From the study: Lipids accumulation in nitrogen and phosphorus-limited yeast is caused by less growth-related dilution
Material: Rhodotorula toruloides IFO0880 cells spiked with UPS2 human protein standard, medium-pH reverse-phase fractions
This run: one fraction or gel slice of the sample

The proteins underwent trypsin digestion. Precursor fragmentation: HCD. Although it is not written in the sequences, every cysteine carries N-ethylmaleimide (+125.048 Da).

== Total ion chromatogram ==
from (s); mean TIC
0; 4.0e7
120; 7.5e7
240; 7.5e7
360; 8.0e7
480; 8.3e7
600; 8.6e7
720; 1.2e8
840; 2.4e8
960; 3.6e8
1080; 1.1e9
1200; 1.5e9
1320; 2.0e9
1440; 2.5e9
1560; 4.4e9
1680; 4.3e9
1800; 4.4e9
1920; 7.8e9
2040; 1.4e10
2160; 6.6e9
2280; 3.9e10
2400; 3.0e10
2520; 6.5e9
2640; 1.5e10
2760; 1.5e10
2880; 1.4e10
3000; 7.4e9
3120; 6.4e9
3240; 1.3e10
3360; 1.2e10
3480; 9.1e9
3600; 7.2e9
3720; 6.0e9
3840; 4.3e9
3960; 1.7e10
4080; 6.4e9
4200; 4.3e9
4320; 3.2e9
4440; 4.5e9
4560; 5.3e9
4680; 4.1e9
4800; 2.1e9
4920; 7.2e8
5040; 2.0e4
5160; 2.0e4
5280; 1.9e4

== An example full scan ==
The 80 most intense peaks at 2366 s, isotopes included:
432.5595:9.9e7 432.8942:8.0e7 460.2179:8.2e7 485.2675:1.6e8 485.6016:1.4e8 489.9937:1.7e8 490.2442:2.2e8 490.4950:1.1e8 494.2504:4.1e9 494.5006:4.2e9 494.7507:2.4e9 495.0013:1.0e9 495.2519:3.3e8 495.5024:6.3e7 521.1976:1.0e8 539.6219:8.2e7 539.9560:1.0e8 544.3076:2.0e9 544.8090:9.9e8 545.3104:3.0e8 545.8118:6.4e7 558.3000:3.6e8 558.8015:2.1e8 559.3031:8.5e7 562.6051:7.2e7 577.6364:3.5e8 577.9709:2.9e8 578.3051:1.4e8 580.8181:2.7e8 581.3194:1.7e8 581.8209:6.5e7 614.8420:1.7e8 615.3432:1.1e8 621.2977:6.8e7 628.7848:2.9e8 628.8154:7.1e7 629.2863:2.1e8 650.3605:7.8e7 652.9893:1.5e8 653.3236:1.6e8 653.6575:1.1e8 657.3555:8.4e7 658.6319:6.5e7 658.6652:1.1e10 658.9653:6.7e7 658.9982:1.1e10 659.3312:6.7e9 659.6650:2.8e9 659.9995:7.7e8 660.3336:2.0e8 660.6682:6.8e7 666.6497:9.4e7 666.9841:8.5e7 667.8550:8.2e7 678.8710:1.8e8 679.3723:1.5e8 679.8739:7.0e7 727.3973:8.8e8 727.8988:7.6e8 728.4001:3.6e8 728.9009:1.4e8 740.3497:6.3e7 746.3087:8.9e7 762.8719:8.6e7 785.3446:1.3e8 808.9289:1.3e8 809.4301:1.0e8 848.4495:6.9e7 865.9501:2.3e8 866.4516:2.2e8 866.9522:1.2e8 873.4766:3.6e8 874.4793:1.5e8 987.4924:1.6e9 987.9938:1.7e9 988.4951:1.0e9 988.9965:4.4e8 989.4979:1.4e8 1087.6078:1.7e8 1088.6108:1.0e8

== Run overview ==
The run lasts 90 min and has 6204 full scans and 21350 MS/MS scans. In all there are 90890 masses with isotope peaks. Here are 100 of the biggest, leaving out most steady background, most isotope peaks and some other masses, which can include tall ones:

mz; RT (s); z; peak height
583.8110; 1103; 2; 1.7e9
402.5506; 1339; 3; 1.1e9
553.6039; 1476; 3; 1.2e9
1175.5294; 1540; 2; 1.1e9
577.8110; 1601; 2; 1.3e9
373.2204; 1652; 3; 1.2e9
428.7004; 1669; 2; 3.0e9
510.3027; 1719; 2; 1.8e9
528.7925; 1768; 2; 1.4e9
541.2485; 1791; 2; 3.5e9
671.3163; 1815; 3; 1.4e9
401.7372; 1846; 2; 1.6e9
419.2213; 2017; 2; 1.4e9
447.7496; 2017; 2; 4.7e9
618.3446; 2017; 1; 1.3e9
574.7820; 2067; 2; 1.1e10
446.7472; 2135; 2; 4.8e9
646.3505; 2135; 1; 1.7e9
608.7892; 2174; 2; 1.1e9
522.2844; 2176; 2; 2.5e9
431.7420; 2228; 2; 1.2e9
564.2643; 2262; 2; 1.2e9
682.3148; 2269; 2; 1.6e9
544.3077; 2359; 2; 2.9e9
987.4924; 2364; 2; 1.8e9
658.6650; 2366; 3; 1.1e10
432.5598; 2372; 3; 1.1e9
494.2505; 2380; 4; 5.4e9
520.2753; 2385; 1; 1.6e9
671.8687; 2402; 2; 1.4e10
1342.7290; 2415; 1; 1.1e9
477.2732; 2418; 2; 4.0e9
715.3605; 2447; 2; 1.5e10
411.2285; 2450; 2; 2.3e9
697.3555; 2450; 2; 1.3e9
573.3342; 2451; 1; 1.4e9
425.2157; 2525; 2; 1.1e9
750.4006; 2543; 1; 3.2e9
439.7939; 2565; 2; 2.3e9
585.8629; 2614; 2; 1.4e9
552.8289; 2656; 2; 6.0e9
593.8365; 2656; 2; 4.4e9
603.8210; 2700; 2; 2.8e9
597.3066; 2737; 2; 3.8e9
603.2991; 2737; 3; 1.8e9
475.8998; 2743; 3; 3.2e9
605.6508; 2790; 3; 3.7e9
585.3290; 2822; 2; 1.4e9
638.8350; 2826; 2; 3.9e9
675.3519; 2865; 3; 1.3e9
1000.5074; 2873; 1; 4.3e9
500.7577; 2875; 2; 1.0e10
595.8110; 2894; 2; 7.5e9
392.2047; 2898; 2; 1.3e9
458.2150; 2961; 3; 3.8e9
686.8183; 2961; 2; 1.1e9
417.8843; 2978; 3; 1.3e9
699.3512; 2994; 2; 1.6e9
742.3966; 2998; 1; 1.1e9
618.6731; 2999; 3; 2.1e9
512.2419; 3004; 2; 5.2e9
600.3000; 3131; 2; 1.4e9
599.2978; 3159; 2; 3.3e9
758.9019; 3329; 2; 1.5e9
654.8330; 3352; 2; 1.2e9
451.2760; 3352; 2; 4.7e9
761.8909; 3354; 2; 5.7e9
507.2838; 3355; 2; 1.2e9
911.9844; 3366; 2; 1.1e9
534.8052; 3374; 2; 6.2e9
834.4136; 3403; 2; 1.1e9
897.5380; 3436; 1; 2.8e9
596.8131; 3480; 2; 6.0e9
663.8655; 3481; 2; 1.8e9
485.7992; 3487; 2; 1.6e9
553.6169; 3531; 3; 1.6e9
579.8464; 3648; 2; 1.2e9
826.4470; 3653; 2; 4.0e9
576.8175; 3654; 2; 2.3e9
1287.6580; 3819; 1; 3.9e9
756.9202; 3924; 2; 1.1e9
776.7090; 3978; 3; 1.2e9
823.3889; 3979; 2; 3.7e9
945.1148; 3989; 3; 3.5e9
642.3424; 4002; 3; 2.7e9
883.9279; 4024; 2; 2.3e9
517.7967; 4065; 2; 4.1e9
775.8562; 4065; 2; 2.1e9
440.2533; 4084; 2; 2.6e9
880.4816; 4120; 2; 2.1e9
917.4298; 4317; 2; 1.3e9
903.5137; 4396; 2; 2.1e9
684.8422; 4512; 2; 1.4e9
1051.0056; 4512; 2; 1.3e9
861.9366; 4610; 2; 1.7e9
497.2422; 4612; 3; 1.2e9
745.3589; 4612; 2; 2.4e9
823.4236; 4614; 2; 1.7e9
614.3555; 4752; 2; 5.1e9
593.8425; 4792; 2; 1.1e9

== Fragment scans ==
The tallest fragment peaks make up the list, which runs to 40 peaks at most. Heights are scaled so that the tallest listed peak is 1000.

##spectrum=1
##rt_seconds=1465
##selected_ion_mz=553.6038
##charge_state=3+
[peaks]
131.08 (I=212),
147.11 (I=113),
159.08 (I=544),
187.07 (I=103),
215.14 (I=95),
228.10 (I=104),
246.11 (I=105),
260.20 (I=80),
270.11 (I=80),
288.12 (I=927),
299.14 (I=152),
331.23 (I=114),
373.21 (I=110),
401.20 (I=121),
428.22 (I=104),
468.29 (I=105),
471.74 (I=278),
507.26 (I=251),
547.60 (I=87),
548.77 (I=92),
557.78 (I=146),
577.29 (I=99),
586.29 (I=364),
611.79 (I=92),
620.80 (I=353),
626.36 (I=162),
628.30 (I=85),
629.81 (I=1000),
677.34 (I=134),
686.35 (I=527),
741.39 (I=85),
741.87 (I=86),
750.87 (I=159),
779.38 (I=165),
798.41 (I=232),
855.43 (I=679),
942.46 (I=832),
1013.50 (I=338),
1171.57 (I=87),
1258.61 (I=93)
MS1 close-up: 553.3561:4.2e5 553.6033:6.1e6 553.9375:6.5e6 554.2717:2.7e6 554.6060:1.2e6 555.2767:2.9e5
Peaks accounted for: 147.11 y(1) +K; 260.20 y(2) +L; 331.23 y(3) +A; 468.29 y(4) +H; 626.36 y(6) +SA; 741.39 y(7) +D; 798.41 y(8) +G; 855.43 y(9) +G; 428.22 y(9)(2+); 942.46 y(10) +S; 471.74 y(10)(2+); 1013.50 y(11) +A; 507.26 y(11)(2+); 557.78 y(12)(2+) +T; 1171.57 y(13) +G; 586.29 y(13)(2+); 1258.61 y(14) +S; 629.81 y(14)(2+); 686.35 y(15)(2+) +I; 750.87 y(16)(2+) +E; 779.38 y(17)(2+) +G; 159.08 b(2) +TG; 288.12 b(3) +E; 401.20 b(4) +I; 548.77 y(12)-H2O(2+); 577.29 y(13)-H2O(2+); 620.80 y(14)-H2O(2+); 677.34 y(15)-H2O(2+); 741.87 y(16)-H2O(2+); 270.11 b(3)-H2O; 628.30 b(7)-H2O; 131.08 a(2); 373.21 a(4); 547.60 p-H2O(3+); 187.07 int. GE; 228.10 int. SGT-H2O; 246.11 int. SGT
Best candidate: TGEISGTASGGDSAHALK (high)

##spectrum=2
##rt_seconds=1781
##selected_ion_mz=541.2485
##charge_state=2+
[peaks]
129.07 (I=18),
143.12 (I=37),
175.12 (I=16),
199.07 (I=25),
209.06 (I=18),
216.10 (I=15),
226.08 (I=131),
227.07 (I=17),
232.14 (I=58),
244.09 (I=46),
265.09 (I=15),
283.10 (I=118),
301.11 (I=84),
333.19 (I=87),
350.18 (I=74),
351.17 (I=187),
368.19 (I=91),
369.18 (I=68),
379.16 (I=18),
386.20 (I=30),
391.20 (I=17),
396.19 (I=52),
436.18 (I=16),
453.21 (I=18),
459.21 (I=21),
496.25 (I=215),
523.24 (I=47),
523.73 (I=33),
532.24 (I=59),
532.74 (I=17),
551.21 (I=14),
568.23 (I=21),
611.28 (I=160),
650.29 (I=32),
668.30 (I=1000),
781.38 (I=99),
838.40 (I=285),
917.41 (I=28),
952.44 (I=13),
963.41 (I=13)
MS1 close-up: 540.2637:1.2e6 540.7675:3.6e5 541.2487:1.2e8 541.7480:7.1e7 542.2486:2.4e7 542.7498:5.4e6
Peaks accounted for: 175.12 y(1) +R; 232.14 y(2) +G; 333.19 y(3) +T; 496.25 y(4) +Y; 611.28 y(5) +D; 668.30 y(6) +G; 781.38 y(7) +L; 391.20 y(7)(2+); 838.40 y(8) +G; 952.44 y(9) +N; 244.09 b(2) +EN; 301.11 b(3) +G; 650.29 y(6)-H2O; 226.08 b(2)-H2O; 227.07 b(2)-NH3; 283.10 b(3)-H2O; 396.19 b(4)-H2O; 453.21 b(5)-H2O; 568.23 b(6)-H2O; 216.10 a(2); 532.24 p-H2O(2+); 532.74 p-NH3(2+)
Best candidate: ENGLGDYTGR (high)

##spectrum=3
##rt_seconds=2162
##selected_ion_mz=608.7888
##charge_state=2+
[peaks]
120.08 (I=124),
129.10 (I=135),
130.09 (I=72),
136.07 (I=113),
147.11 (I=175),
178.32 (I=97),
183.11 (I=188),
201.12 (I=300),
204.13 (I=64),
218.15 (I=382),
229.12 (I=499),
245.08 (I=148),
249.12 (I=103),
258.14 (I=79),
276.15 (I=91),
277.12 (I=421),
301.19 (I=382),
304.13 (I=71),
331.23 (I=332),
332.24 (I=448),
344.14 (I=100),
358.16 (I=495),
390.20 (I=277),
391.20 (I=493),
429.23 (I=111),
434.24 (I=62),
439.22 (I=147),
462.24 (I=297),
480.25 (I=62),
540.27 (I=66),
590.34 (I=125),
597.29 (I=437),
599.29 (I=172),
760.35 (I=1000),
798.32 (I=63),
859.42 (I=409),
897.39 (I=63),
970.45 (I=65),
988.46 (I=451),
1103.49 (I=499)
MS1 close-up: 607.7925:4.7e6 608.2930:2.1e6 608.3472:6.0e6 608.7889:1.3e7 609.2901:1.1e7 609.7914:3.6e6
Peaks accounted for: 147.11 y(1) +K; 276.15 y(2) +E; 439.22 y(3) +Y; 540.27 y(4) +T; 597.29 y(5) +G; 760.35 y(6) +Y; 859.42 y(7) +V; 988.46 y(8) +E; 1103.49 y(9) +D; 229.12 b(2) +LD; 358.16 b(3) +E; 129.10 y(1)-H2O; 130.09 y(1)-NH3; 258.14 y(2)-H2O; 970.45 y(8)-H2O; 201.12 a(2); 245.08 int. DE; 344.14 int. DEV; 136.07 Y immonium
Best candidate: LDEVYGTYEK (high)

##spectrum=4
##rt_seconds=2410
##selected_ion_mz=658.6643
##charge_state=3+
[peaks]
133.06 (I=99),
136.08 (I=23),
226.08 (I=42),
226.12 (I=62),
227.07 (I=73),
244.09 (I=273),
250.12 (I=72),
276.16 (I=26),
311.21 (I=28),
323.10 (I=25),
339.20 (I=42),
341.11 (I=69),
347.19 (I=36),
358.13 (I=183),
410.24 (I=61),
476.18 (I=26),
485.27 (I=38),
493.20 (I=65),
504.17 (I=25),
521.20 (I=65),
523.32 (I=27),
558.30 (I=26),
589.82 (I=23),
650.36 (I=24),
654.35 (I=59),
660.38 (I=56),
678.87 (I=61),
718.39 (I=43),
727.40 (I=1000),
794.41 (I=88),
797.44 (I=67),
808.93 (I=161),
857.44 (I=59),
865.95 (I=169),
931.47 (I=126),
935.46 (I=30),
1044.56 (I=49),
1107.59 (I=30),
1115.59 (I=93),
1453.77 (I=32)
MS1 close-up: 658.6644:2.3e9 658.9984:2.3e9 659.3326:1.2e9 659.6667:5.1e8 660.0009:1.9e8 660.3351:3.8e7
Peaks accounted for: 276.16 y(2) +EK; 347.19 y(3) +A; 794.41 y(7); 931.47 y(8) +H; 1044.56 y(9) +I; 1115.59 y(10) +A; 558.30 y(10)(2+); 650.36 y(12)(2+) +AI; 678.87 y(13)(2+) +G; 727.40 y(14)(2+) +P; 808.93 y(15)(2+) +Y; 865.95 y(16)(2+) +N; 244.09 b(2) +DQ; 358.13 b(3) +N; 521.20 b(4) +Y; 718.39 y(14)-H2O(2+); 857.44 y(16)-NH3(2+); 226.08 b(2)-H2O; 227.07 b(2)-NH3; 341.11 b(3)-NH3; 504.17 b(4)-NH3; 493.20 a(4); 226.12 int. PGA; 339.20 int. PGAI; 410.24 int. PGAIA; 523.32 int. PGAIAI; 136.08 Y immonium
Best candidate: DQNYPGAIAIHHPNVAEK (high)

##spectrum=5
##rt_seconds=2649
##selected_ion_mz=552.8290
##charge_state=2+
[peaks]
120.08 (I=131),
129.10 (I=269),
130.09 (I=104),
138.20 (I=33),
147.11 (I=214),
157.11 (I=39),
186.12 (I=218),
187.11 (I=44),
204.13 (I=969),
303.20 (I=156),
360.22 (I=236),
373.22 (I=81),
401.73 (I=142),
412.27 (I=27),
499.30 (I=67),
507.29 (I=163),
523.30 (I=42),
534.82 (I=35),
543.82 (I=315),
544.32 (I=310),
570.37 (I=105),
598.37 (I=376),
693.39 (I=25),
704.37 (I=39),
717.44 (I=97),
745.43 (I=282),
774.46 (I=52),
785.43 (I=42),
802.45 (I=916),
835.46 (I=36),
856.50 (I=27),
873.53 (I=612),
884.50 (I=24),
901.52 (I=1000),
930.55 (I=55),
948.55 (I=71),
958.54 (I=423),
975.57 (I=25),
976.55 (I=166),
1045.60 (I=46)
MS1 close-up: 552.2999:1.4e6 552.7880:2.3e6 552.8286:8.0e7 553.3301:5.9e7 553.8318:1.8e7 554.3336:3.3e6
Peaks accounted for: 147.11 y(1) +K; 204.13 y(2) +G; 303.20 y(3) +V; 360.22 y(4) +G; 507.29 y(5) +F; 693.39 y(7) +SV; 835.46 y(9) +AA; 948.55 y(10) +L; 412.27 b(4); 499.30 b(5) +S; 598.37 b(6) +V; 745.43 b(7) +F; 373.22 b(7)(2+); 802.45 b(8) +G; 401.73 b(8)(2+); 901.52 b(9) +V; 958.54 b(10) +G; 129.10 y(1)-H2O; 130.09 y(1)-NH3; 186.12 y(2)-H2O; 187.11 y(2)-NH3; 930.55 y(10)-H2O; 785.43 b(8)-NH3; 884.50 b(9)-NH3; 570.37 a(6); 717.44 a(7); 774.46 a(8); 873.53 a(9); 543.82 p-H2O(2+); 544.32 p-NH3(2+); 120.08 F immonium
Best candidate: RLAASVFGVGK (high)

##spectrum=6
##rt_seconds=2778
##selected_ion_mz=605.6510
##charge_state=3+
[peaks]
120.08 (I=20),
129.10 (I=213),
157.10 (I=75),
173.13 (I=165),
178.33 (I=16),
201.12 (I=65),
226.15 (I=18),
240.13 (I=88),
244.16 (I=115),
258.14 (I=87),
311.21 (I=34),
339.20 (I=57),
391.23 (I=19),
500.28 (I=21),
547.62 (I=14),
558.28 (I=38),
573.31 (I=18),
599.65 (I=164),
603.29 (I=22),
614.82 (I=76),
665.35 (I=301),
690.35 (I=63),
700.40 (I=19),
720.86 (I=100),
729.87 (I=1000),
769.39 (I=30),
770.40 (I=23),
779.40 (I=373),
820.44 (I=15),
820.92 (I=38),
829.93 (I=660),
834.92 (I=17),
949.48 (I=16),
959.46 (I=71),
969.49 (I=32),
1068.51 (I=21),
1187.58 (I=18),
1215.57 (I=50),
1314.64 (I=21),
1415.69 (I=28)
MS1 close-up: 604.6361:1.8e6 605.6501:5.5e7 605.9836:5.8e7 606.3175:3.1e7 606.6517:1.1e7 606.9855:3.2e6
Peaks accounted for: 244.16 y(2) +PK; 391.23 y(3) +F; 690.35 y(6) +GQN; 959.46 y(9) +PGD; 558.28 y(10)(2+) +R; 614.82 y(11)(2+) +I; 665.35 y(12)(2+) +T; 729.87 y(13)(2+) +E; 779.40 y(14)(2+) +V; 829.93 y(15)(2+) +T; 157.10 b(2) +GV; 258.14 b(3) +T; 834.92 b(16)(2+); 226.15 y(2)-H2O; 720.86 y(13)-H2O(2+); 770.40 y(14)-H2O(2+); 820.92 y(15)-H2O(2+); 240.13 b(3)-H2O; 339.20 b(4)-H2O; 129.10 a(2); 599.65 p-H2O(3+); 173.13 int. VT-CO; 201.12 int. VT; 500.28 int. ETIR; 120.08 F immonium
Best candidate: GVTVETIRPGDGQNFPK (high)

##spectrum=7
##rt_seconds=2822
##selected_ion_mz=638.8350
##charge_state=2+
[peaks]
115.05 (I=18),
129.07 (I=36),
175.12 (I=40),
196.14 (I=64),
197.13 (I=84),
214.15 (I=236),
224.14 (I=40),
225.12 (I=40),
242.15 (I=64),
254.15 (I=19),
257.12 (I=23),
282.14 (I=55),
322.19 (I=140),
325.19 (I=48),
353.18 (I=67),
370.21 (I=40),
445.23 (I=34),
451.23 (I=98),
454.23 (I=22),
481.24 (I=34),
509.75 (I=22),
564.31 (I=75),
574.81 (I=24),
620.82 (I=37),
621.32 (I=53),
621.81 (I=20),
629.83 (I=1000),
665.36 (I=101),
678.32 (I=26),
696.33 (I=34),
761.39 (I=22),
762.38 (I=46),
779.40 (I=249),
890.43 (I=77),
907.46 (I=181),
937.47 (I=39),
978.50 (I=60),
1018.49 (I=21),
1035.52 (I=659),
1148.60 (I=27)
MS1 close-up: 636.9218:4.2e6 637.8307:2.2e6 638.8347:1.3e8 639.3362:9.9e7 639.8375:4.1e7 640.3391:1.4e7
Peaks accounted for: 175.12 y(1) +R; 322.19 y(2) +F; 451.23 y(3) +E; 564.31 y(4) +L; 665.36 y(5) +T; 779.40 y(6) +N; 907.46 y(7) +Q; 454.23 y(7)(2+); 978.50 y(8) +A; 1035.52 y(9) +G; 1148.60 y(10) +I; 574.81 y(10)(2+); 242.15 b(2) +QI; 370.21 b(4) +GA; 761.39 y(6)-H2O; 762.38 y(6)-NH3; 890.43 y(7)-NH3; 445.23 y(7)-H2O(2+); 1018.49 y(9)-NH3; 509.75 y(9)-NH3(2+); 224.14 b(2)-H2O; 225.12 b(2)-NH3; 282.14 b(3)-NH3; 353.18 b(4)-NH3; 481.24 b(5)-NH3; 696.33 b(7)-NH3; 937.47 b(9)-H2O; 214.15 a(2); 629.83 p-H2O(2+); 129.07 int. GA; 257.12 int. GAQ
Best candidate: QIGAQNTLEFR (high)

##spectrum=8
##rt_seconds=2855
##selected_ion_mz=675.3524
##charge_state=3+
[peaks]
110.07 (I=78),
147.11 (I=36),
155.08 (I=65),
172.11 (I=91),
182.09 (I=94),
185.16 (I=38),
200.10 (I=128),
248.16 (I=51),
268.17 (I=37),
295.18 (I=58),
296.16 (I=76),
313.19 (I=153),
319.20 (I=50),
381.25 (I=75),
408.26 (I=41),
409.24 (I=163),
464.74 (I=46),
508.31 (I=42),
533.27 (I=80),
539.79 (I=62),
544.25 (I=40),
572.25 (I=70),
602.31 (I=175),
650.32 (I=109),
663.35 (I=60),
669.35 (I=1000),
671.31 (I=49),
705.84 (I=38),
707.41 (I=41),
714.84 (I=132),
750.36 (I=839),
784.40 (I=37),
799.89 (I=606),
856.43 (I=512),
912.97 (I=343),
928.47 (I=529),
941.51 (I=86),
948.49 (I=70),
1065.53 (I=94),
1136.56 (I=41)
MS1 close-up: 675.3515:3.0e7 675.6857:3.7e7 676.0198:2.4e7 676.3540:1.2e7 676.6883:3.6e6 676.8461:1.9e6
Peaks accounted for: 147.11 y(1) +K; 248.16 y(2) +T; 319.20 y(3) +A; 602.31 y(6) +PGE; 928.47 y(9) +PTQ; 464.74 y(9)(2+); 1065.53 y(10) +H; 533.27 y(10)(2+); 1136.56 y(11) +A; 650.32 y(12)(2+) +Y; 714.84 y(13)(2+) +E; 750.36 y(14)(2+) +A; 799.89 y(15)(2+) +V; 856.43 y(16)(2+) +L; 912.97 y(17)(2+) +I; 948.49 y(18)(2+) +A; 200.10 b(2) +QA; 313.19 b(3) +I; 705.84 y(13)-H2O(2+); 182.09 b(2)-H2O; 295.18 b(3)-H2O; 296.16 b(3)-NH3; 408.26 b(4)-H2O; 409.24 b(4)-NH3; 508.31 b(5)-NH3; 707.41 b(7)-H2O; 941.51 b(9)-H2O; 539.79 b(10)-H2O(2+); 172.11 a(2); 669.35 p-H2O(3+); 155.08 int. PG; 110.07 H immonium
Best candidate: QAILVAEYAHPTQPGEATK (high)

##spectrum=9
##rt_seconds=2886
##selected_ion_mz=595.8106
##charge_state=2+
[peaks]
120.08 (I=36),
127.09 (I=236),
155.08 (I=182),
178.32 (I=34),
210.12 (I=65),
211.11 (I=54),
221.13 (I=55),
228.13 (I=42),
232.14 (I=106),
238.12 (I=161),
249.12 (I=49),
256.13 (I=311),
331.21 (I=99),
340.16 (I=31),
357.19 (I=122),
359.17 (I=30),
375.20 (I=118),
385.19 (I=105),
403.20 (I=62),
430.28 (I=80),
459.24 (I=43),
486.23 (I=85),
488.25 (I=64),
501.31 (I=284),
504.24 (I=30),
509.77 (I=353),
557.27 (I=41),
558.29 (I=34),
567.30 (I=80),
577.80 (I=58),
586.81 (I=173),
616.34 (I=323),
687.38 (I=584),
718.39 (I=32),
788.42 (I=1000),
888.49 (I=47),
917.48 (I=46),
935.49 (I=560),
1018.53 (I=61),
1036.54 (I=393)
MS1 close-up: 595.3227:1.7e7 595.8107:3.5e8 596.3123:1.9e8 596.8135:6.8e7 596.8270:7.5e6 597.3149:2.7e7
Peaks accounted for: 232.14 y(2) +GR; 331.21 y(3) +V; 430.28 y(4) +V; 501.31 y(5) +A; 616.34 y(6) +D; 687.38 y(7) +A; 788.42 y(8) +T; 935.49 y(9) +F; 1036.54 y(10) +T; 567.30 y(11)(2+) +P; 155.08 b(2) +GP; 256.13 b(3) +T; 403.20 b(4) +F; 504.24 b(5) +T; 917.48 y(9)-H2O; 459.24 y(9)-H2O(2+); 1018.53 y(10)-H2O; 509.77 y(10)-H2O(2+); 558.29 y(11)-H2O(2+); 238.12 b(3)-H2O; 385.19 b(4)-H2O; 486.23 b(5)-H2O; 557.27 b(6)-H2O; 127.09 a(2); 228.13 a(3); 375.20 a(4); 586.81 p-H2O(2+); 221.13 int. TF-CO; 249.12 int. TF; 120.08 F immonium
Best candidate: GPTFTADAVVGR (high)

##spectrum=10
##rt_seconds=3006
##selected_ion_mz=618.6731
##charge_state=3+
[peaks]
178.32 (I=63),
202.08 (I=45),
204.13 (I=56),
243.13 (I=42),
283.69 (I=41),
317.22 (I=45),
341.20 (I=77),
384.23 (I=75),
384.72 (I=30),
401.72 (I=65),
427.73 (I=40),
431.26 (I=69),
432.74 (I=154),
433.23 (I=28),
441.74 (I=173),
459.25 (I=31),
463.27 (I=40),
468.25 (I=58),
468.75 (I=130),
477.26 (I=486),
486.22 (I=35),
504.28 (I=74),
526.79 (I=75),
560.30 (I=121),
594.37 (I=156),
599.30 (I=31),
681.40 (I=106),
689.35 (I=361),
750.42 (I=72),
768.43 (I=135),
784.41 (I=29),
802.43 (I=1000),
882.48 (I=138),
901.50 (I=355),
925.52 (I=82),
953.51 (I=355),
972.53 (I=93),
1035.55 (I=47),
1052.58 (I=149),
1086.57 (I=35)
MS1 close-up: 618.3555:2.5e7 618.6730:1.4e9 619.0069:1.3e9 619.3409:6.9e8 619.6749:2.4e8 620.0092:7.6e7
Peaks accounted for: 204.13 y(2) +GK; 317.22 y(3) +L; 431.26 y(4) +N; 560.30 y(5) +E; 689.35 y(6) +E; 802.43 y(7) +I; 401.72 y(7)(2+); 901.50 y(8) +V; 972.53 y(9) +A; 1086.57 y(10) +N; 384.23 b(3) +QRV; 594.37 b(5) +PL; 681.40 b(6) +S; 341.20 b(6)(2+); 768.43 b(7) +S; 384.72 b(7)(2+); 882.48 b(8) +N; 441.74 b(8)(2+); 953.51 b(9) +A; 477.26 b(9)(2+); 1052.58 b(10) +V; 526.79 b(10)(2+); 784.41 y(7)-H2O; 750.42 b(7)-H2O; 432.74 b(8)-H2O(2+); 433.23 b(8)-NH3(2+); 468.25 b(9)-H2O(2+); 468.75 b(9)-NH3(2+); 1035.55 b(10)-NH3; 925.52 a(9); 202.08 int. SN; 243.13 int. IE; 486.22 int. IEEN
Best candidate: QRVPLSSNAVIEENLGK (high)

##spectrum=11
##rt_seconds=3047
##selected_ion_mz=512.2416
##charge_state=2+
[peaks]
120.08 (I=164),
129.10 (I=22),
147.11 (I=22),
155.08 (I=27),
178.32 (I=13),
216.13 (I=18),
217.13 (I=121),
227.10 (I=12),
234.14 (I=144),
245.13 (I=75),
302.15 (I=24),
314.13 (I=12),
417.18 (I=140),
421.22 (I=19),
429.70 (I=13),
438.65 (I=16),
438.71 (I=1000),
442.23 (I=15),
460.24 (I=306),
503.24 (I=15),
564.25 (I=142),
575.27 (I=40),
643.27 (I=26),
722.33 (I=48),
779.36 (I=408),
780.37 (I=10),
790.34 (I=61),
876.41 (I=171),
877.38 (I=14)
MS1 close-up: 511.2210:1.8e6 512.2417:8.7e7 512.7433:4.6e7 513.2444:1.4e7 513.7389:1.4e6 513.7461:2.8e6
Peaks accounted for: 147.11 y(1) +K; 234.14 y(2) +S; 460.24 y(4) +PE; 575.27 y(5) +D; 722.33 y(6) +F; 779.36 y(7) +G; 876.41 y(8) +P; 438.71 y(8)(2+); 245.13 b(2) +FP; 302.15 b(3) +G; 564.25 b(5) +FD; 790.34 b(7) +PE; 129.10 y(1)-H2O; 216.13 y(2)-H2O; 442.23 y(4)-H2O; 429.70 y(8)-H2O(2+); 217.13 a(2); 503.24 p-H2O(2+); 155.08 int. PG; 227.10 int. PE; 314.13 int. PES; 417.18 int. PGFD; 643.27 int. PGFDPE; 120.08 F immonium
Best candidate: FPGFDPESK (high)

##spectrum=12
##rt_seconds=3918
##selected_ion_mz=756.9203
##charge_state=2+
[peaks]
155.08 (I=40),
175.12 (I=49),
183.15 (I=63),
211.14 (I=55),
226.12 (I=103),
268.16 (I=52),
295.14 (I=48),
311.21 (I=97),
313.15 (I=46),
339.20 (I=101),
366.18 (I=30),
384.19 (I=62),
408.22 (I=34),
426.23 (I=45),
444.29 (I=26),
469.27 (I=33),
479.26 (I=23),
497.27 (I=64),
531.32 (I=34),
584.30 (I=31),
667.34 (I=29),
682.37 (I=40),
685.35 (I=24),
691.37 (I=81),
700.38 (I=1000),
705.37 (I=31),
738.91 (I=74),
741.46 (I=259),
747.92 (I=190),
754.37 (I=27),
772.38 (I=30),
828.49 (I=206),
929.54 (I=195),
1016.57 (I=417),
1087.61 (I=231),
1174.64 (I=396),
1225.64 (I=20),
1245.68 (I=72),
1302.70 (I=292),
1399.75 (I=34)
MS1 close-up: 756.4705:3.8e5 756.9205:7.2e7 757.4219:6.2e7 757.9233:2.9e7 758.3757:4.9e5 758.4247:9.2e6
Peaks accounted for: 175.12 y(1) +R; 444.29 y(4) +GVL; 531.32 y(5) +S; 741.46 y(7) +PL; 828.49 y(8) +S; 929.54 y(9) +T; 1016.57 y(10) +S; 1087.61 y(11) +A; 1174.64 y(12) +S; 1245.68 y(13) +A; 1302.70 y(14) +G; 1399.75 y(15) +P; 700.38 y(15)(2+); 211.14 b(2) +LP; 268.16 b(3) +G; 339.20 b(4) +A; 426.23 b(5) +S; 497.27 b(6) +A; 584.30 b(7) +S; 685.35 b(8) +T; 772.38 b(9) +S; 1225.64 b(14); 691.37 y(15)-H2O(2+); 408.22 b(5)-H2O; 479.26 b(6)-H2O; 667.34 b(8)-H2O; 754.37 b(9)-H2O; 183.15 a(2); 311.21 a(4); 469.27 a(6); 747.92 p-H2O(2+); 155.08 int. PG; 226.12 int. PGA; 313.15 int. PGAS; 384.19 int. PGASA
Best candidate: LPGASASTSPLSGVLR (high)

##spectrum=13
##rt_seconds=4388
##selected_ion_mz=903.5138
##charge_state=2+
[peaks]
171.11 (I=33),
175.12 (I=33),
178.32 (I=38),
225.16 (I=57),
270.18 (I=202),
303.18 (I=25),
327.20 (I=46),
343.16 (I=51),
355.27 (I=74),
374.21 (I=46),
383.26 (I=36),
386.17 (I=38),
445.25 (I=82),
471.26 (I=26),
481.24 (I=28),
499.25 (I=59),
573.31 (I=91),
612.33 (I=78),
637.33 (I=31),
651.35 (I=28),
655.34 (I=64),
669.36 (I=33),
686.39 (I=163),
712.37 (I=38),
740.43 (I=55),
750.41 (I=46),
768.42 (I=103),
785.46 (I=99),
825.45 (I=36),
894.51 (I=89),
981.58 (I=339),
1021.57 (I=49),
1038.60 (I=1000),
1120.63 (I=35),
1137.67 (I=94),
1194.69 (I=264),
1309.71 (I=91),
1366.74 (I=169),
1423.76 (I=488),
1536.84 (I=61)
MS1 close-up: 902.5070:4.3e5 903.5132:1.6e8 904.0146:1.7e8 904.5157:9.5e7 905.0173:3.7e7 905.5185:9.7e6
Peaks accounted for: 175.12 y(1) +R; 303.18 y(2) +Q; 374.21 y(3) +A; 445.25 y(4) +A; 573.31 y(5) +Q; 686.39 y(6) +L; 785.46 y(7) +V; 981.58 y(9) +PV; 1038.60 y(10) +G; 1137.67 y(11) +V; 1194.69 y(12) +G; 1309.71 y(13) +D; 1366.74 y(14) +G; 1423.76 y(15) +G; 1536.84 y(16) +I; 171.11 b(2) +IG; 270.18 b(3) +V; 383.26 b(4) +I; 612.33 b(7) +GGD; 669.36 b(8) +G; 768.42 b(9) +V; 825.45 b(10) +G; 1021.57 b(12) +PV; 1120.63 b(13) +V; 651.35 b(8)-H2O; 750.41 b(9)-H2O; 355.27 a(4); 740.43 a(9); 894.51 p-H2O(2+); 327.20 int. GVIG; 343.16 int. IGGD
Best candidate: IGVIGGDGVGPVVLQAAQR (high)

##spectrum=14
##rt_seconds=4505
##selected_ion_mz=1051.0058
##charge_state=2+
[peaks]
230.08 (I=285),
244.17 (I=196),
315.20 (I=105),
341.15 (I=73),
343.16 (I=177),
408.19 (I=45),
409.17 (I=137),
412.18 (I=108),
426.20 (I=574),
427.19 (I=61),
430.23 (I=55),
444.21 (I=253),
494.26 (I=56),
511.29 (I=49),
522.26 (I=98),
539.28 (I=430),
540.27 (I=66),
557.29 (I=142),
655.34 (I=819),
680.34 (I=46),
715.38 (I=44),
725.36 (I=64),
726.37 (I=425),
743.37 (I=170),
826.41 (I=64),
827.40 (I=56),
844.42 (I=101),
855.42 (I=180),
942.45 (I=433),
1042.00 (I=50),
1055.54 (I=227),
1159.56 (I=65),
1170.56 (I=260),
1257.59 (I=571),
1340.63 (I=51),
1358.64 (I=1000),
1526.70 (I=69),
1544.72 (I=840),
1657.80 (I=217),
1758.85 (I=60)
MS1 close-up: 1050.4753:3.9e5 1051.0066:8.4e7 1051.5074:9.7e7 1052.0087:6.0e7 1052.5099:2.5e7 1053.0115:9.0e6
Peaks accounted for: 244.17 y(2) +PK; 315.20 y(3) +A; 430.23 y(4) +D; 655.34 y(6) +PQ; 726.37 y(7) +A; 855.42 y(8) +E; 942.45 y(9) +S; 1055.54 y(10) +L; 1170.56 y(11) +D; 1257.59 y(12) +S; 1358.64 y(13) +T; 1544.72 y(14) +W; 1657.80 y(15) +L; 1758.85 y(16) +T; 230.08 b(2) +DN; 343.16 b(3) +L; 444.21 b(4) +T; 557.29 b(5) +L; 743.37 b(6) +W; 844.42 b(7) +T; 1159.56 b(10) +SDL; 1340.63 y(13)-H2O; 426.20 b(4)-H2O; 427.19 b(4)-NH3; 539.28 b(5)-H2O; 540.27 b(5)-NH3; 725.36 b(6)-H2O; 826.41 b(7)-H2O; 827.40 b(7)-NH3; 1526.70 b(14)-NH3; 715.38 a(6); 1042.00 p-H2O(2+); 341.15 int. PQD; 412.18 int. APQD
Best candidate: DNLTLWTSDLSEAPQDAPK (high)

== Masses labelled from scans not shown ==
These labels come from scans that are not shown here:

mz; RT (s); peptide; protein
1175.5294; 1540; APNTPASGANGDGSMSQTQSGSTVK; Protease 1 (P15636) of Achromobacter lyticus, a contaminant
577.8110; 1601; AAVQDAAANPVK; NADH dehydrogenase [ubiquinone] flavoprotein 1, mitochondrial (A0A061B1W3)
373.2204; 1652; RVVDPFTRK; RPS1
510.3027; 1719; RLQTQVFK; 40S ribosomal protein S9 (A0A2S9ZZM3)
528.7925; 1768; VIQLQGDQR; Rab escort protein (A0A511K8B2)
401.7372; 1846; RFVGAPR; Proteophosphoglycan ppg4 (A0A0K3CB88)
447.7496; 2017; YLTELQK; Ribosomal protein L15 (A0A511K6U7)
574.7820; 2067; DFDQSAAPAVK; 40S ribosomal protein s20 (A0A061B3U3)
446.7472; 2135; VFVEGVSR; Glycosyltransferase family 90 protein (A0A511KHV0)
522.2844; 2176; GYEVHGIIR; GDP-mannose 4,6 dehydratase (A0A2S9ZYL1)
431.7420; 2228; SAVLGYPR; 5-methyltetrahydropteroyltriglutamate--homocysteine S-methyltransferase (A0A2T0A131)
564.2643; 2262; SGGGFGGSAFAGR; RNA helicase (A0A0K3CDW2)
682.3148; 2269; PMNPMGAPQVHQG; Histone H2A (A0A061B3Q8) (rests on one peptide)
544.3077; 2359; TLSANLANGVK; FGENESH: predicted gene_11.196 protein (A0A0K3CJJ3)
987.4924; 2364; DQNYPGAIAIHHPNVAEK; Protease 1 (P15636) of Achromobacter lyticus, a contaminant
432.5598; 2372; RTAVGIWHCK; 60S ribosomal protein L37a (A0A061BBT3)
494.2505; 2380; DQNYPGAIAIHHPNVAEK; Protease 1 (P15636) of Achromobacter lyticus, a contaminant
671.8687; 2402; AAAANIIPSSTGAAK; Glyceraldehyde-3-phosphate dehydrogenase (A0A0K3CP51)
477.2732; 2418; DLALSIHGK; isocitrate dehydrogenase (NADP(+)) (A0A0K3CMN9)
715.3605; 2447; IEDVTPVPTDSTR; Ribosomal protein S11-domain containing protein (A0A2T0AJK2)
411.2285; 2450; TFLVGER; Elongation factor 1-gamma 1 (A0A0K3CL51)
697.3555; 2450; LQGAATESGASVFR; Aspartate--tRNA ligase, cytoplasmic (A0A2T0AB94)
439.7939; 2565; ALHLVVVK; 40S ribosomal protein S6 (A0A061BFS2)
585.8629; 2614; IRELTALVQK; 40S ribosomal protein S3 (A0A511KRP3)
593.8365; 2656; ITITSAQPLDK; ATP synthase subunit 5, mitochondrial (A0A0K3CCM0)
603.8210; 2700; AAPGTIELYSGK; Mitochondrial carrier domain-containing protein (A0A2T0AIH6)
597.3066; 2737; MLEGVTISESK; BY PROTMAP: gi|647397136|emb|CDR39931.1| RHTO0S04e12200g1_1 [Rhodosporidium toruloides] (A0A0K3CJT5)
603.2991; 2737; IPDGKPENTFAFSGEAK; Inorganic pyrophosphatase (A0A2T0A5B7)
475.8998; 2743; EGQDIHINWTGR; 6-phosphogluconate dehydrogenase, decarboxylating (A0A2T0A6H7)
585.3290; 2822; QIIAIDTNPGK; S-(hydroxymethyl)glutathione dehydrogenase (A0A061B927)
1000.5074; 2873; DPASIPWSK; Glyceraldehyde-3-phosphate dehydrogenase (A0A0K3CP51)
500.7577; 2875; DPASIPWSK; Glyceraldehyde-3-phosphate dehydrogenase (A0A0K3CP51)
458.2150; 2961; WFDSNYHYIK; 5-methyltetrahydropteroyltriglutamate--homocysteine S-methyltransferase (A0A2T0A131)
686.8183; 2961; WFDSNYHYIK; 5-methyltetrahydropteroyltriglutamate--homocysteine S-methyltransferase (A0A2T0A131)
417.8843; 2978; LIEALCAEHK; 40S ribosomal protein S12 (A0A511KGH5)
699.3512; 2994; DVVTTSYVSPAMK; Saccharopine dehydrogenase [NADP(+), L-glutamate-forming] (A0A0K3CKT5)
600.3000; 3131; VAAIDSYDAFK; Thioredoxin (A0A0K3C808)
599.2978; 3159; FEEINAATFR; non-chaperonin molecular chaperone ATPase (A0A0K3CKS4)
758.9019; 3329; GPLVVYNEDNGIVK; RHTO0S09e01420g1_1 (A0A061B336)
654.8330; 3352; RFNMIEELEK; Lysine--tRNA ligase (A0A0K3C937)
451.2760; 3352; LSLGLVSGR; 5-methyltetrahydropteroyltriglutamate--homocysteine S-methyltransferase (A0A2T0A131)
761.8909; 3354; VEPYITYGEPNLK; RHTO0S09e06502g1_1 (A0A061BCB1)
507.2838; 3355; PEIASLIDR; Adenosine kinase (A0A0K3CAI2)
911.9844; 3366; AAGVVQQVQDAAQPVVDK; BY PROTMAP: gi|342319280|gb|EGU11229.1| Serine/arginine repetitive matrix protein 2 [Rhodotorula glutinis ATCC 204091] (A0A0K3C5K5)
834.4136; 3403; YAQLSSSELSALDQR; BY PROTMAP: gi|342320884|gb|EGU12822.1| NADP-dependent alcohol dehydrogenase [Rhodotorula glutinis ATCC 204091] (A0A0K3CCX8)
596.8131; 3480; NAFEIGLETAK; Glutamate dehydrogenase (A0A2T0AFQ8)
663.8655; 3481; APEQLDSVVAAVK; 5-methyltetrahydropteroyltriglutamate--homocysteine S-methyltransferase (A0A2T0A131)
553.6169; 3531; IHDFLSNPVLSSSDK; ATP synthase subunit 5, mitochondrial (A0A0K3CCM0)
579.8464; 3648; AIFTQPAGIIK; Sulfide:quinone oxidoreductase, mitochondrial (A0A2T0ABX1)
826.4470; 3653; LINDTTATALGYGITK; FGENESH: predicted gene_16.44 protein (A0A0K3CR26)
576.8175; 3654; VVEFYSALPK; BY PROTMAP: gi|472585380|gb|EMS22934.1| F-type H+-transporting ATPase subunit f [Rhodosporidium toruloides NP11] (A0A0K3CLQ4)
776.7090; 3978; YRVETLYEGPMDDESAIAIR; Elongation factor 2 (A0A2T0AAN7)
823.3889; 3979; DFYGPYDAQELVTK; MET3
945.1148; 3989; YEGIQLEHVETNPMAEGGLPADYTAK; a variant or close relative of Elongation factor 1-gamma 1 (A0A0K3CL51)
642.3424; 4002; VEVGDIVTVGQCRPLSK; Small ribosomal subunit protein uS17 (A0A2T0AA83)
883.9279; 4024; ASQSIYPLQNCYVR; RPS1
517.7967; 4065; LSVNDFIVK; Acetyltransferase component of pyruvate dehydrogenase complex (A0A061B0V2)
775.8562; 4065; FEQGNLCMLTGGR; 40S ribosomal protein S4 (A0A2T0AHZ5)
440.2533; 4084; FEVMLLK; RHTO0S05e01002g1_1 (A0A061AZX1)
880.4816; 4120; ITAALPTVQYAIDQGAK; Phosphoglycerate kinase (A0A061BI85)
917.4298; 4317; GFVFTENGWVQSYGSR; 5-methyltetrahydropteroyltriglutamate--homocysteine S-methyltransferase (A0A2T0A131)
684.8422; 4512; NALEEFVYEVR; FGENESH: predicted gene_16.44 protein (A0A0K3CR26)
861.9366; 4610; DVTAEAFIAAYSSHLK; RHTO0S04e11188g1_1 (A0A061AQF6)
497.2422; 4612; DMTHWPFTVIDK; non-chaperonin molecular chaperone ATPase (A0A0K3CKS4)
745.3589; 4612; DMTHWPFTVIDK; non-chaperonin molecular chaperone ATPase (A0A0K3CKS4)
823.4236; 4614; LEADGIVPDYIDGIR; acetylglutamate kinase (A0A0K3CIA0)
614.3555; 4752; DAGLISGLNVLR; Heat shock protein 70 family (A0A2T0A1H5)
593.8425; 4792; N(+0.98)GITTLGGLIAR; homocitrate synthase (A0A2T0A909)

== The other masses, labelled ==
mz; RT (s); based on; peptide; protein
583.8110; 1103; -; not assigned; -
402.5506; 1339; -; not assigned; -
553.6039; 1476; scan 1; TGEISGTASGGDSAHALK; Glucose-6-phosphate 1-dehydrogenase (A0A0K3CJR2)
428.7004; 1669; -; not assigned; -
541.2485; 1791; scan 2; ENGLGDYTGR; Transketolase (A0A2T0A7S1)
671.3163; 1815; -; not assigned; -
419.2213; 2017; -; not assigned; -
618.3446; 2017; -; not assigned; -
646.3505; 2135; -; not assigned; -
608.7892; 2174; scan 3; LDEVYGTYEK; RHTO0S09e01420g1_1 (A0A061B336)
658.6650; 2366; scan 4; DQNYPGAIAIHHPNVAEK; Protease 1 (P15636) of Achromobacter lyticus, a contaminant
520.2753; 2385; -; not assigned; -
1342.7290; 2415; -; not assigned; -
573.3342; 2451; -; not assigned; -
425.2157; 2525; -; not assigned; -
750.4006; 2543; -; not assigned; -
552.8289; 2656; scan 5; RLAASVFGVGK; 60S ribosomal protein l19 (A0A511K6X1)
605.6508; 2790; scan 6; GVTVETIRPGDGQNFPK; peptidylprolyl isomerase (A0A061B4V9)
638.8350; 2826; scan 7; QIGAQNTLEFR; Inorganic pyrophosphatase (A0A2T0A5B7)
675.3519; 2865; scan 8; QAILVAEYAHPTQPGEATK; Profilin (A0A061AKI4)
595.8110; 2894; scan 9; GPTFTADAVVGR; Voltage-dependent ion-selective channel (A0A511KKS7)
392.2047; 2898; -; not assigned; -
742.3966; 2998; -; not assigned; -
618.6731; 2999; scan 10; QRVPLSSNAVIEENLGK; RHTO0S09e06502g1_1 (A0A061BCB1)
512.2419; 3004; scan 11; FPGFDPESK; Large ribosomal subunit protein uL18 C-terminal eukaryotes domain-containing protein (A0A2T0AC36)
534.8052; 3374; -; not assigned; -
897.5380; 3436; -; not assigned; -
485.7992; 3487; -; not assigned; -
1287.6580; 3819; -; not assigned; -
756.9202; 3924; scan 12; LPGASASTSPLSGVLR; Clu domain-containing protein (A0A0K3C7H3)
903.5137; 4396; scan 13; IGVIGGDGVGPVVLQAAQR; BY PROTMAP: gi|472586130|gb|EMS23658.1| homoisocitrate dehydrogenase [Rhodosporidium toruloides NP11] gi|647397786|emb|CDR41047.1| RHTO0S05e11166g1_1 [Rhodosporidium toruloides] (A0A0K3CNQ1)
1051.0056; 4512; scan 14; DNLTLWTSDLSEAPQDAPK; RHTO0S02e05248g1_1 (A0A061APK9)

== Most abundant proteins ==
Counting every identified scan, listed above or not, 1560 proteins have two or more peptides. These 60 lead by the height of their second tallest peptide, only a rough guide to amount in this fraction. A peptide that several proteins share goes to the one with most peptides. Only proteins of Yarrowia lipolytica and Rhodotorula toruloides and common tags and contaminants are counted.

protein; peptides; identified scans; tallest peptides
Glyceraldehyde-3-phosphate dehydrogenase (FGENESH: predicted gene_13.158, A0A0K3CP51); 22; 60; 1.4e10 1.0e10 4.9e8
5-methyltetrahydropteroyltriglutamate--homocysteine S-methyltransferase (AAT19DRAFT_9825, A0A2T0A131); 40; 93; 4.7e9 3.8e9 1.8e9
non-chaperonin molecular chaperone ATPase (FGENESH: predicted gene_9.267, A0A0K3CKS4); 20; 74; 3.3e9 2.4e9 5.8e8
Elongation factor 1-gamma 1 (FGENESH: predicted gene_11.40, A0A0K3CL51); 7; 33; 3.5e9 2.3e9 1.2e7
RHTO0S09e06502g1_1 (RHTO0S_09e06502g, A0A061BCB1); 8; 25; 5.7e9 2.1e9 8.4e8
Inorganic pyrophosphatase (AAT19DRAFT_15879, A0A2T0A5B7); 14; 40; 3.9e9 1.8e9 9.1e7
ATP synthase subunit 5, mitochondrial (FGENESH: predicted gene_3.592, A0A0K3CCM0); 9; 24; 4.4e9 1.6e9 8.0e8
FGENESH: predicted gene_16.44 protein (FGENESH: predicted gene_16.44, A0A0K3CR26); 12; 30; 4.0e9 1.4e9 1.0e9
Small ribosomal subunit protein eS1 (RPS1, A0A2T0A0D2); 7; 12; 2.3e9 1.2e9 7.2e8
Protease 1 (P15636, Achromobacter lyticus), a common contaminant; 22; 109; 1.1e10 1.1e9 8.8e8
RHTO0S09e01420g1_1 (RHTO0S_09e01420g, A0A061B336); 14; 21; 1.5e9 1.1e9 4.7e7
RNA helicase (FGENESH: predicted gene_2.381, A0A0K3CDW2); 16; 33; 1.2e9 8.4e8 2.7e8
Sulfate adenylyltransferase (MET3, A0A061AY81); 13; 31; 3.7e9 8.2e8 7.7e8
asparagine--tRNA ligase (FGENESH: predicted gene_2.193, A0A0K3C8H1); 5; 9; 1.0e9 8.2e8 4.6e7
Aspartate--tRNA ligase, cytoplasmic (AAT19DRAFT_14258, A0A2T0AB94); 6; 14; 1.3e9 6.8e8 6.4e8
BY PROTMAP: gi|342320884|gb|EGU12822.1| NADP-dependent alcohol dehydrogenase [Rhodotorula glutinis ATCC 204091] (FGENESH: predicted gene_5.169, A0A0K3CCX8); 6; 14; 1.1e9 6.4e8 1.4e7
Phospho-2-dehydro-3-deoxyheptonate aldolase (RHTO0S_19e00166g, A0A061BNH9); 6; 10; 9.0e8 6.3e8 2.7e7
S-(hydroxymethyl)glutathione dehydrogenase (RHTO0S_08e01442g, A0A061B927); 5; 8; 1.4e9 6.3e8 4.7e7
Elongation factor 1-beta (FGENESH: predicted gene_11.260, A0A0K3CLT6); 6; 14; 1.0e9 5.9e8 3.9e7
Calnexin (RHTO0S_03e09692g, A0A061ALR8); 5; 8; 6.8e8 5.9e8 2.3e7
Cytidine deaminase-like protein (FGENESH: predicted gene_2.450, A0A0K3CA69); 9; 28; 6.2e8 5.8e8 3.1e8
Sulfide:quinone oxidoreductase, mitochondrial (AAT19DRAFT_13564, A0A2T0ABX1); 8; 12; 1.2e9 5.5e8 3.4e8
ATP-dependent RNA helicase eIF4A (FGENESH: predicted gene_4.63, A0A0K3CGW5); 11; 16; 9.0e8 5.4e8 1.5e8
homocitrate synthase (AAT19DRAFT_14856, A0A2T0A909); 5; 11; 1.1e9 5.3e8 3.9e8
Ammonium-dependent carbamoyl phosphate synthetase (AAT19DRAFT_16681, A0A2T0A411); 15; 23; 5.3e8 5.2e8 3.5e8
Profilin (FGENESH: predicted gene_10.13, A0A061AKI4); 10; 25; 1.3e9 5.0e8 3.9e7
BY PROTMAP: gi|472587272|gb|EMS24771.1| translation initiation factor eIF-4F [Rhodosporidium toruloides NP11] gi|647401199|emb|CDR47281.1| RHTO0S14e01486g1_1 [Rhodosporidium toruloides] (FGENESH: predicted gene_2.561, A0A0K3CEB0); 13; 24; 9.4e8 5.0e8 1.1e8
ATP-citrate synthase (FGENESH: predicted gene_11.31, A0A0K3CJ29); 14; 21; 6.4e8 5.0e8 2.3e8
Pyruvate carboxylase (FGENESH: predicted gene_9.320, A0A0K3CJJ9); 12; 14; 6.5e8 5.0e8 2.4e8
Elongation factor 2 (AAT19DRAFT_14093, A0A2T0AAN7); 25; 88; 1.2e9 4.9e8 2.1e8
BY PROTMAP: gi|647395273|emb|CDR36563.1| RHTO0S02e03840g1_1 [Rhodosporidium toruloides] (FGENESH: predicted gene_8.389, A0A0K3CI80); 7; 13; 6.4e8 4.7e8 2.0e8
peptidylprolyl isomerase (AAT19DRAFT_13362, A0A061B4V9); 10; 30; 3.7e9 4.6e8 4.0e8
60S ribosomal protein L37a (FGENESH: predicted gene_2.640, A0A061BBT3); 6; 13; 1.1e9 4.6e8 5.6e7
Chaperonin Cpn60/TCP-1 family (Rt10032_c09g3868, A0A511KHJ6); 15; 21; 4.9e8 4.5e8 3.0e8
ATP-dependent RNA helicase (FGENESH: predicted gene_10.327, A0A0K3CIY5); 6; 6; 4.9e8 4.0e8 2.2e7
Large ribosomal subunit protein uL11m (AAT19DRAFT_10161, A0A2T0A002); 2; 5; 6.4e8 4.0e8
6-phosphogluconate dehydrogenase, decarboxylating (AAT19DRAFT_15167, A0A2T0A6H7); 20; 43; 3.2e9 3.9e8 2.7e8
phenylalanine--tRNA ligase (FGENESH: predicted gene_2.491, A0A0K3CE56); 9; 15; 6.7e8 3.9e8 2.6e7
chitin deacetylase (FGENESH: predicted gene_6.130, A0A0K3CFL2); 3; 3; 4.5e8 3.8e8 6.6e7
Elongation factor 1-alpha (AAT19DRAFT_12693, A0A2T0AH02); 37; 127; 7.3e8 3.7e8 2.9e8
fructose-bisphosphate aldolase (FGENESH: predicted gene_7.294, A0A0K3CGG0); 11; 15; 5.9e8 3.7e8 5.6e7
Aminopeptidase (FGENESH: predicted gene_1.624, A0A0K3C7F8); 9; 12; 3.8e8 3.6e8 9.3e7
Vacuolar protein 8 (RHTO0S_33e00584g, A0A061BIJ2); 4; 5; 4.2e8 3.5e8 4.6e7
Ketol-acid reductoisomerase, mitochondrial (FGENESH: predicted gene_1.723, A0A0K3C8D1); 8; 15; 3.6e8 3.3e8 2.4e7
glutamate--tRNA ligase (FGENESH: predicted gene_13.274, A0A0K3CNL8); 6; 9; 3.5e8 3.3e8 2.5e7
20S proteasome subunit alpha 4 (Rt10032_c17g5890, A0A511KNB1); 4; 5; 5.8e8 3.3e8 9.4e7
BY PROTMAP: gi|472586906|gb|EMS24405.1| survival factor 1 [Rhodosporidium toruloides NP11] gi|647394915|emb|CDR36150.1| RHTO0S01e15368g1_1 [Rhodosporidium toruloides] (FGENESH: predicted gene_1.706, A0A0K3C8N7); 3; 4; 4.0e8 3.3e8 5.9e6
assimilatory sulfite reductase (NADPH) (FGENESH: predicted gene_1.333, A0A0K3C730); 9; 17; 7.0e8 3.2e8 3.2e8
Pentafunctional AROM polypeptide (FGENESH: predicted gene_5.443, A0A0K3CEP5); 7; 19; 8.9e8 3.1e8 1.1e8
Succinate--CoA ligase [ADP-forming] subunit alpha, mitochondrial (AAT19DRAFT_16144, A0A2T0A5U1); 6; 18; 8.9e8 3.0e8 1.4e8
40S ribosomal protein S6 (RHTO0S_20e01816g, A0A061BFS2); 4; 12; 2.3e9 3.0e8 1.7e8
PH domain containing protein (Rt10032_c25g6774, A0A511KQV2); 12; 21; 6.8e8 2.9e8 1.6e8
T-complex protein 1 subunit zeta (AAT19DRAFT_10046, A0A2T0A1R3); 5; 8; 5.7e8 2.9e8 7.4e6
60S ribosomal protein L2 (FGENESH: predicted gene_1.22, A0A061BIG9); 4; 5; 9.2e8 2.9e8 7.1e7
Iron-sulfur cluster biogenesis chaperone, mitochondrial (RHTO0S_10e00210g, A0A061B5K6); 8; 23; 7.5e8 2.7e8 2.6e8
40S ribosomal protein S12 (Rt10032_c07g3032, A0A511KGH5); 4; 18; 1.3e9 2.7e8 2.5e7
Acetyl-CoA carboxylase (FGENESH: predicted gene_1.238, A0A0K3C6V6); 17; 25; 1.0e9 2.5e8 2.2e8
Glycogen debranching enzyme (FGENESH: predicted gene_2.643, A0A0K3C9R9); 13; 15; 3.7e8 2.5e8 6.5e7
Hsp90 protein-domain containing protein (AAT19DRAFT_11492, A0A2S9ZWY4); 16; 72; 1.0e9 2.4e8 9.1e7
60S ribosomal protein l19 (Rt10032_c01g0106, A0A511K6X1); 4; 70; 6.0e9 2.4e8 9.5e6